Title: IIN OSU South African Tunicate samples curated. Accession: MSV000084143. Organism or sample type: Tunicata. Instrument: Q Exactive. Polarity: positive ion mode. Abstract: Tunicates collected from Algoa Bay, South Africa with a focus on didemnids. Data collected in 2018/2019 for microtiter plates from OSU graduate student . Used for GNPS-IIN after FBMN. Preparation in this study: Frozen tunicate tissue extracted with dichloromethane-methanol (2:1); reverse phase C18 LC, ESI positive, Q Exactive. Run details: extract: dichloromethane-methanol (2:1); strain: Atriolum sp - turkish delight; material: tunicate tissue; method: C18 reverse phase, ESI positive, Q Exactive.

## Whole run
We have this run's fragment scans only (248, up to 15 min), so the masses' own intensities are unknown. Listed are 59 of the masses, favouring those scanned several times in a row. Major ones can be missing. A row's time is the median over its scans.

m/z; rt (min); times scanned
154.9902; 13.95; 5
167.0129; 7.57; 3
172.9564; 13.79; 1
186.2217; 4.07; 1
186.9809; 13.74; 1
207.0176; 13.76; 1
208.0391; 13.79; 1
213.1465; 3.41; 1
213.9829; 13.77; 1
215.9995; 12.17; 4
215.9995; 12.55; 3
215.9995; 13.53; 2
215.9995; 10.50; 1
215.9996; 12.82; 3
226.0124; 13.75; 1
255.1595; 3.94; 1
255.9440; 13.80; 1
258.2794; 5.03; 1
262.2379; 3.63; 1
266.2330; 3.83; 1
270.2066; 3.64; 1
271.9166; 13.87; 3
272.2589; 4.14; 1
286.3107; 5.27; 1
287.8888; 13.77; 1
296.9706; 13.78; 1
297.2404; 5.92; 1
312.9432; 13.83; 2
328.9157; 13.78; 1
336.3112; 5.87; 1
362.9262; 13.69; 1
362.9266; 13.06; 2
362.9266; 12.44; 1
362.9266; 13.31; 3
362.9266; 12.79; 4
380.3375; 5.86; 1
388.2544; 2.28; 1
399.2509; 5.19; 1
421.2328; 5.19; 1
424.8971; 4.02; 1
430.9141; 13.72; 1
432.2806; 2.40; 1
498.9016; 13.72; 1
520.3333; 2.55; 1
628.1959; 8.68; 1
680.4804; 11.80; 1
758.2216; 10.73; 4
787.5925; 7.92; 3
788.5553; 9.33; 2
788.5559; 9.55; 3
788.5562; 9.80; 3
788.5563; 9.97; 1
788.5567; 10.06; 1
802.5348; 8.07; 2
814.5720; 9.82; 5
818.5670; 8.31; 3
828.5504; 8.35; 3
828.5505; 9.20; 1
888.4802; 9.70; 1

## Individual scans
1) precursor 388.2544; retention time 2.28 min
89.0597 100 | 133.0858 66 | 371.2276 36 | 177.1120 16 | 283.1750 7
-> C16H34O9, seen as [M+NH4]+; assigned to Octaethylene glycol, OCCOCCOCCOCCOCCOCCOCCOCCO. Estimated probability 0.91.
Peak formulas, by exact mass:
  89.0597 = C4H9O2+ (piece *CCOCCO)
  133.0858 = C6H13O3+ (piece *CCOCCOCCO)
  177.1120 = C8H17O4+ (piece *CCOCCOCCOCCO)
  283.1750 = C12H27O7+ (piece *OCCOCCOCCOCCOCCOCCO)
  371.2276 = C16H35O9+ loss of NH3
Possible structures for C16H34O9 [M+NH4]+ (probability):
  0.91 Octaethylene glycol, OCCOCCOCCOCCOCCOCCOCCOCCO
  0.09 not listed

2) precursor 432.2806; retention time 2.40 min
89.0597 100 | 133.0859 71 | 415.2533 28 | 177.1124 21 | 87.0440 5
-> [M+NH4]+ of C18H38O10, probably Nonaethylene glycol, OCCOCCOCCOCCOCCOCCOCCOCCOCCO. Estimated probability 0.88.
Peak formulas, by exact mass:
  87.0440 = C4H7O2+
  89.0597 = C4H9O2+ (piece *CCOCCO)
  133.0859 = C6H13O3+ (piece *CCOCCOCCO)
  177.1124 = C8H17O4+ (piece *CCOCCOCCOCCO)
  415.2533 = C18H39O10+ loss of NH3
Possible structures for C18H38O10 [M+NH4]+ (probability):
  0.88 Nonaethylene glycol, OCCOCCOCCOCCOCCOCCOCCOCCOCCO
  0.12 not listed

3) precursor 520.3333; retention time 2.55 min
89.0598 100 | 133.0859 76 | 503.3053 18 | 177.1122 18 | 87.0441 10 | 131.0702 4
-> Level 2: undecaethylene glycol | C22H46O12 | [M+NH4]+ | OCCOCCOCCOCCOCCOCCOCCOCCOCCOCCOCCO.
Peak formulas, by exact mass:
  87.0441 = C4H7O2+
  89.0598 = C4H9O2+ (piece *CCOCCO)
  131.0702 = C6H11O3+
  133.0859 = C6H13O3+ (piece *CCOCCOCCO)
  177.1122 = C8H17O4+ (piece *CCOCCOCCOCCO)
  503.3053 = C22H47O12+ loss of NH3

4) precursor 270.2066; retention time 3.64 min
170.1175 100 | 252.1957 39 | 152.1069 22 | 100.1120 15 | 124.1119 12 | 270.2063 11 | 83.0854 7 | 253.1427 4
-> C15H28NO3+; most likely C15H27NO3 as [M+H]+. No structure assigned. Estimated probability 0.98.
Peak formulas, by exact mass:
  83.0854 = C6H11+ loss of C9H17NO3
  100.1120 = C6H14N+ loss of C9H14O3
  124.1119 = C8H14N+ loss of C7H14O3
  152.1069 = C9H14NO+ loss of C6H14O2
  170.1175 = C9H16NO2+ loss of C6H12O
  252.1957 = C15H26NO2+ loss of H2O
  270.2063 = precursor

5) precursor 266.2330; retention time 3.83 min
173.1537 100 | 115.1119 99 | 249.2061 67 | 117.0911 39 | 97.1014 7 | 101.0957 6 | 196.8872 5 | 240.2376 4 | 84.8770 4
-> [M+NH4]+ of C13H28O4, probably Tri(propylene glycol) butyl ether, CCCCOCC(C)OCC(C)OCC(C)O. Estimated probability 0.71. Class: Organooxygen compounds.
Peak formulas, by exact mass:
  97.1014 = C7H13+
  101.0957 = C6H13O+
  115.1119 = C7H15O+ (piece *C(C)COCCCC)
  117.0911 = C6H13O2+ (piece *CC(C)OCC(C)O)
  173.1537 = C10H21O2+ (piece *C(C)COC(C)COCCCC)
  249.2061 = C13H29O4+ loss of NH3
Possible structures for C13H28O4 [M+NH4]+ (probability):
  0.71 Tri(propylene glycol) butyl ether, CCCCOCC(C)OCC(C)OCC(C)O
  0.08 3-[3-(3-butoxypropoxy)propoxy]propan-1-ol, CCCCOCCCOCCCOCCCO
  0.21 not listed

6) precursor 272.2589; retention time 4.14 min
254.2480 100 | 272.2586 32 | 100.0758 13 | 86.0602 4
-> C16H34NO2+; most likely C16H33NO2 as [M+H]+. No structure assigned. Estimated probability 0.81.
Peak formulas, by exact mass:
  86.0602 = C4H8NO+ loss of C12H26O
  100.0758 = C5H10NO+ loss of C11H24O
  254.2480 = C16H32NO+ loss of H2O
  272.2586 = precursor
Possible structures for C16H33NO2 [M+H]+ (probability):
  0.11 CCCCCCCCCCCCN1CCOC(O)C1 (in silico)
  0.89 not listed

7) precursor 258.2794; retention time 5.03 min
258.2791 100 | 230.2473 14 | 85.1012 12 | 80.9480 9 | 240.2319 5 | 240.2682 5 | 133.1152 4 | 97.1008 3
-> C16H36NO+; most likely C16H35NO as [M+H]+. No structure assigned. Estimated probability 0.75.
Peak formulas, by exact mass:
  85.1012 = C6H13+ loss of C10H23NO
  97.1008 = C7H13+
  230.2473 = C14H32NO+ loss of C2H4
  240.2682 = C16H34N+ loss of H2O
  258.2791 = precursor

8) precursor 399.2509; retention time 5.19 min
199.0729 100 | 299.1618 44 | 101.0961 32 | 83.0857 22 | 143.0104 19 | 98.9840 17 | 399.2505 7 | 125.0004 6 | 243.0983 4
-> Level 2: Tri(butoxyethyl)phosphate | C18H39O7P | [M+H]+ | CCCCOCCOP(=O)(OCCOCCCC)OCCOCCCC.
Peak formulas, by exact mass:
  83.0857 = C6H11+
  98.9840 = H4O4P+
  101.0961 = C6H13O+ (piece *CCOCCCC)
  125.0004 = C2H6O4P+
  143.0104 = C2H8O5P+
  199.0729 = C6H16O5P+
  243.0983 = C8H20O6P+ loss of C10H20O
  299.1618 = C12H28O6P+ (piece *OP(=O)(OCCOCCCC)OCCOCCCC)
  399.2505 = precursor

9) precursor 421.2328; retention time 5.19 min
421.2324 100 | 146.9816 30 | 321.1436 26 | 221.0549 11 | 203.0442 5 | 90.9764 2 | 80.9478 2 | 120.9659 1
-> Elutes with scan 8, and the two masses fit one molecule, C18H39O7P, as [M+H]+ there and [M+Na]+ here. The ion is then C18H39NaO7P+.
Peak formulas, by exact mass:
  146.9816 = C2H5NaO4P+
  203.0442 = C6H13NaO4P+
  221.0549 = C6H15NaO5P+
  321.1436 = C12H27NaO6P+ loss of C6H12O
  421.2324 = precursor
Possible structures for C18H39O7P [M+Na]+ (probability):
  0.17 Tri(butoxyethyl)phosphate, CCCCOCCOP(=O)(OCCOCCCC)OCCOCCCC
  0.83 not listed

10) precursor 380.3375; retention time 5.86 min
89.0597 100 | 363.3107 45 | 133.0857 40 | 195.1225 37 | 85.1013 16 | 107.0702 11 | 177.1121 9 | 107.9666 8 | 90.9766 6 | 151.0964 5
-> Likely 3,6,9,12-Tetraoxatetracosan-1-ol, CCCCCCCCCCCCOCCOCCOCCOCCO or a close isomer (C20H42O5, [M+NH4]+). Estimated probability 0.82.
Peak formulas, by exact mass:
  85.1013 = C6H13+
  107.0702 = C4H11O3+
  151.0964 = C6H15O4+
  195.1225 = C8H19O5+ loss of C12H27N
  363.3107 = C20H43O5+ loss of NH3

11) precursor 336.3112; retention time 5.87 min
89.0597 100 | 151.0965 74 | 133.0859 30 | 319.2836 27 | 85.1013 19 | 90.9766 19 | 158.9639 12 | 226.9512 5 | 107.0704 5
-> Likely Triethylene Glycol Monododecyl Ether, CCCCCCCCCCCCOCCOCCOCCO or a close isomer (C18H38O4, [M+NH4]+). Estimated probability 0.71.
Peak formulas, by exact mass:
  85.1013 = C6H13+
  107.0704 = C4H11O3+
  151.0965 = C6H15O4+ loss of C12H27N
  319.2836 = C18H39O4+ loss of NH3

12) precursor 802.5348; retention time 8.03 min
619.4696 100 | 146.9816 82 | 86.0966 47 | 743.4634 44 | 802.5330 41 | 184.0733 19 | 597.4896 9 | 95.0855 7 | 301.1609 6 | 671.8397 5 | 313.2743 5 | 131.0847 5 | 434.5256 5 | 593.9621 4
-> C44H78NNaO8P+; most likely C44H78NO8P as [M+Na]+. No structure assigned. Estimated probability 0.95.
Peak formulas, by exact mass:
  86.0966 = C5H12N+
  95.0855 = C7H11+
  131.0847 = C10H11+
  146.9816 = C2H5NaO4P+
  313.2743 = C19H37O3+
  597.4896 = C39H65O4+
  743.4634 = C41H69NaO8P+ loss of C3H9N
  802.5330 = precursor

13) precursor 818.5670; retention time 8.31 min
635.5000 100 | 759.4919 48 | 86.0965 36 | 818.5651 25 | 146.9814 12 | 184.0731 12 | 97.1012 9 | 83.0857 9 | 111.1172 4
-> C45H82NNaO8P+; most likely C45H82NO8P as [M+Na]+. No structure assigned. Estimated probability 0.82. Class: Glycerophospholipids.
Peak formulas, by exact mass:
  83.0857 = C6H11+
  86.0965 = C5H12N+
  97.1012 = C7H13+
  111.1172 = C8H15+
  146.9814 = C2H5NaO4P+
  759.4919 = C42H73NaO8P+ loss of C3H9N
  818.5651 = precursor

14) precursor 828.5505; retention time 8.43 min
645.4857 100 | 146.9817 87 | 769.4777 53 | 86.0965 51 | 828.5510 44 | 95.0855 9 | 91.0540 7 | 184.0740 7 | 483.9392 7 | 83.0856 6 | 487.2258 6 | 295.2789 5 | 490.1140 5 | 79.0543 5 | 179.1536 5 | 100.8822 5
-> Likely the lipid PC 38:6 (C46H80NO8P, [M+Na]+). Estimated probability 0.84.
Peak formulas, by exact mass:
  79.0543 = C6H7+
  83.0856 = C6H11+
  86.0965 = C5H12N+
  91.0540 = C7H7+
  95.0855 = C7H11+
  146.9817 = C2H5NaO4P+
  769.4777 = C43H71NaO8P+ loss of C3H9N
  828.5510 = precursor

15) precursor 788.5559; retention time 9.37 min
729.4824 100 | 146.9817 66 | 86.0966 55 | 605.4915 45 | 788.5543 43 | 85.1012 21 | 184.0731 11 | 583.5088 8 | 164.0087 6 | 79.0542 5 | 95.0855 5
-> C44H80NNaO7P+; most likely C44H80NO7P as [M+Na]+. No structure assigned. Estimated probability 0.89.
Peak formulas, by exact mass:
  79.0542 = C6H7+
  85.1012 = C6H13+
  86.0966 = C5H12N+
  95.0855 = C7H11+
  146.9817 = C2H5NaO4P+
  164.0087 = C2H8NNaO4P+
  729.4824 = C41H71NaO7P+ loss of C3H9N
  788.5543 = precursor

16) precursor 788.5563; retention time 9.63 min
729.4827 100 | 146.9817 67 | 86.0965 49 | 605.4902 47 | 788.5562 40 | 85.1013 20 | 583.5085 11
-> C44H80NNaO7P+; most likely C44H80NO7P as [M+Na]+. No structure assigned. Estimated probability 0.88.
Peak formulas, by exact mass:
  85.1013 = C6H13+
  86.0965 = C5H12N+
  146.9817 = C2H5NaO4P+
  729.4827 = C41H71NaO7P+ loss of C3H9N
  788.5562 = precursor

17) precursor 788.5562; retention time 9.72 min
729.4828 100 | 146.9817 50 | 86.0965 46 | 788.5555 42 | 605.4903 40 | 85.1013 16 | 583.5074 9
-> C44H80NNaO7P+; most likely C44H80NO7P as [M+Na]+. No structure assigned. Estimated probability 0.89. Class: Glycerophospholipids.
Peak formulas, by exact mass:
  85.1013 = C6H13+
  86.0965 = C5H12N+
  146.9817 = C2H5NaO4P+
  729.4828 = C41H71NaO7P+ loss of C3H9N
  788.5555 = precursor

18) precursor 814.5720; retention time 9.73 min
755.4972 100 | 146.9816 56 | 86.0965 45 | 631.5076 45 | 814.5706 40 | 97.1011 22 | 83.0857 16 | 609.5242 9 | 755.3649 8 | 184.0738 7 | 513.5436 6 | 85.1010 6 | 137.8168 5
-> Likely the lipid PC O-38:6 (C46H82NO7P, [M+Na]+). Estimated probability 0.89.
Peak formulas, by exact mass:
  83.0857 = C6H11+
  85.1010 = C6H13+
  86.0965 = C5H12N+
  97.1011 = C7H13+
  146.9816 = C2H5NaO4P+
  755.4972 = C43H73NaO7P+ loss of C3H9N
  814.5706 = precursor

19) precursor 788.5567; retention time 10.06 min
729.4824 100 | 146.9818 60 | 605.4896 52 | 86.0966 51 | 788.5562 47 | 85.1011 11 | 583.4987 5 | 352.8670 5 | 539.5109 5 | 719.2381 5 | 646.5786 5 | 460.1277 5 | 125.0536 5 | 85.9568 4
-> C44H80NNaO7P+; most likely C44H80NO7P as [M+Na]+. No structure assigned. Estimated probability 0.87. Class: Glycerophospholipids.
Peak formulas, by exact mass:
  85.1011 = C6H13+
  86.0966 = C5H12N+
  146.9818 = C2H5NaO4P+
  646.5786 = C41H76NO4+ loss of C3H4NaO3P
  729.4824 = C41H71NaO7P+ loss of C3H9N
  788.5562 = precursor

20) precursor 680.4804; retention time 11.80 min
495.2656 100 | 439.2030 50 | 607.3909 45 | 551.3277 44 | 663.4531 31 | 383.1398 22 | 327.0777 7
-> [M+NH4]+ of C42H63O4P, probably Tris(2,4-di-tert-butylphenyl)phosphate, CC(C)(C)c1ccc(OP(=O)(Oc2ccc(C(C)(C)C)cc2C(C)(C)C)Oc2ccc(C(C)(C)C)cc2C(C)(C)C)c(C(C)(C)C)c1. Estimated probability 0.84.
Peak formulas, by exact mass:
  327.0777 = C18H16O4P+
  383.1398 = C22H24O4P+
  439.2030 = C26H32O4P+
  495.2656 = C30H40O4P+ loss of C12H27N
  551.3277 = C34H48O4P+ loss of C8H19N
  607.3909 = C38H56O4P+ loss of C4H11N
  663.4531 = C42H64O4P+ loss of NH3
Possible structures for C42H63O4P [M+NH4]+ (probability):
  0.84 Tris(2,4-di-tert-butylphenyl)phosphate, CC(C)(C)c1ccc(OP(=O)(Oc2ccc(C(C)(C)C)cc2C(C)(C)C)Oc2ccc(C(C)(C)C)cc2C(C)(C)C)c(C(C)(C)C)c1
  0.16 not listed

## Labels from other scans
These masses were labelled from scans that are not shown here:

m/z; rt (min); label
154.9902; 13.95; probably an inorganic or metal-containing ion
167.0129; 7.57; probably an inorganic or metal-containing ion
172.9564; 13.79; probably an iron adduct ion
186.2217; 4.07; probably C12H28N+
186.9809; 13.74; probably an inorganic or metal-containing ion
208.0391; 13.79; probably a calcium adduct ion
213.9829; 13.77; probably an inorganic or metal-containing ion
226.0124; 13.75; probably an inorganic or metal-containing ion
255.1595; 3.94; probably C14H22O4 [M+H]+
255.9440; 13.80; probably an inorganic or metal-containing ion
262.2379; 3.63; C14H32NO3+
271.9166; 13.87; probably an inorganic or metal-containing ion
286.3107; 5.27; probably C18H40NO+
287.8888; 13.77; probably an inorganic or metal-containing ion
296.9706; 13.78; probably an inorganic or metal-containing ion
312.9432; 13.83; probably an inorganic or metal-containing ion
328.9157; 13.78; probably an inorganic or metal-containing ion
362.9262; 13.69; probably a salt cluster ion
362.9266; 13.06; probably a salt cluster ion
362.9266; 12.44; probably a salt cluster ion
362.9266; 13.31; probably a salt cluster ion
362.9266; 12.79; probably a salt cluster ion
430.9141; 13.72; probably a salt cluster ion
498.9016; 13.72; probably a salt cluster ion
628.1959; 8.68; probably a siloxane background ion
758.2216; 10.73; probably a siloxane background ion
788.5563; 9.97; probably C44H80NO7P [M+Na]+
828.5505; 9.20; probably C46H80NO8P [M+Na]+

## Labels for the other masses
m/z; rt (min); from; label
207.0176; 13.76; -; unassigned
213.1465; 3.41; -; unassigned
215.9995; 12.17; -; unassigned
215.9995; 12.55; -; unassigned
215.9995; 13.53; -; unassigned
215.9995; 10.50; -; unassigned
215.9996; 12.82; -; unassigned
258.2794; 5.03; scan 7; probably C16H35NO [M+H]+
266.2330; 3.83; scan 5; likely Tri(propylene glycol) butyl ether, C13H28O4 [M+NH4]+, usually a lab contaminant
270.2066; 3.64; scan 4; probably C15H27NO3 [M+H]+
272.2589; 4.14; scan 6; probably C16H33NO2 [M+H]+
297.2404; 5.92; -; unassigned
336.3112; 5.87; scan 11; likely Triethylene Glycol Monododecyl Ether or an isomer, C18H38O4 [M+NH4]+, usually a lab contaminant
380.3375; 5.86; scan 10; likely 3,6,9,12-Tetraoxatetracosan-1-ol or an isomer, C20H42O5 [M+NH4]+, usually a lab contaminant
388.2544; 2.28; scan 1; Octaethylene glycol, C16H34O9 [M+NH4]+, usually a lab contaminant
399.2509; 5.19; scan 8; putatively Tri(butoxyethyl)phosphate, C18H39O7P [M+H]+, usually a lab contaminant
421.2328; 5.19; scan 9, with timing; probably [M+Na]+ of the molecule that gives 399.2509 (putatively Tri(butoxyethyl)phosphate), usually a lab contaminant
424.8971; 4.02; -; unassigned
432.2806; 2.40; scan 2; likely Nonaethylene glycol, C18H38O10 [M+NH4]+, usually a lab contaminant
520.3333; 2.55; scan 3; putatively undecaethylene glycol, C22H46O12 [M+NH4]+, usually a lab contaminant
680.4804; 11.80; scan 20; likely Tris(2,4-di-tert-butylphenyl)phosphate, C42H63O4P [M+NH4]+, usually a lab contaminant
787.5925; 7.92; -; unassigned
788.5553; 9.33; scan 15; probably C44H80NO7P [M+Na]+
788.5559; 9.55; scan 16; probably C44H80NO7P [M+Na]+
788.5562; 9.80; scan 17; probably C44H80NO7P [M+Na]+
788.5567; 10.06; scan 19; probably C44H80NO7P [M+Na]+
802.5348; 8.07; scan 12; probably C44H78NO8P [M+Na]+
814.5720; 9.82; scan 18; likely PC O-38:6, C46H82NO7P [M+Na]+
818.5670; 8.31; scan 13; probably C45H82NO8P [M+Na]+
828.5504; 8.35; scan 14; likely PC 38:6, C46H80NO8P [M+Na]+
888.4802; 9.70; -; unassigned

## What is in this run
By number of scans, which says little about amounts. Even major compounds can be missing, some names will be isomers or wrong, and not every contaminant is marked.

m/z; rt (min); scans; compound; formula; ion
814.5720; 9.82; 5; likely PC O-38:6; C46H82NO7P; [M+Na]+
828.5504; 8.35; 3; likely PC 38:6; C46H80NO8P; [M+Na]+
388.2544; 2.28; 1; Octaethylene glycol, usually a lab contaminant; C16H34O9; [M+NH4]+
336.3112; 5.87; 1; likely Triethylene Glycol Monododecyl Ether or an isomer, usually a lab contaminant; C18H38O4; [M+NH4]+
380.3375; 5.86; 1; likely 3,6,9,12-Tetraoxatetracosan-1-ol or an isomer, usually a lab contaminant; C20H42O5; [M+NH4]+
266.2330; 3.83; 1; likely Tri(propylene glycol) butyl ether, usually a lab contaminant; C13H28O4; [M+NH4]+
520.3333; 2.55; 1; putatively undecaethylene glycol, usually a lab contaminant; C22H46O12; [M+NH4]+
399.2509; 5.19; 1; putatively Tri(butoxyethyl)phosphate, usually a lab contaminant; C18H39O7P; [M+H]+
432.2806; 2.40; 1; likely Nonaethylene glycol, usually a lab contaminant; C18H38O10; [M+NH4]+
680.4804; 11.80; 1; likely Tris(2,4-di-tert-butylphenyl)phosphate, usually a lab contaminant; C42H63O4P; [M+NH4]+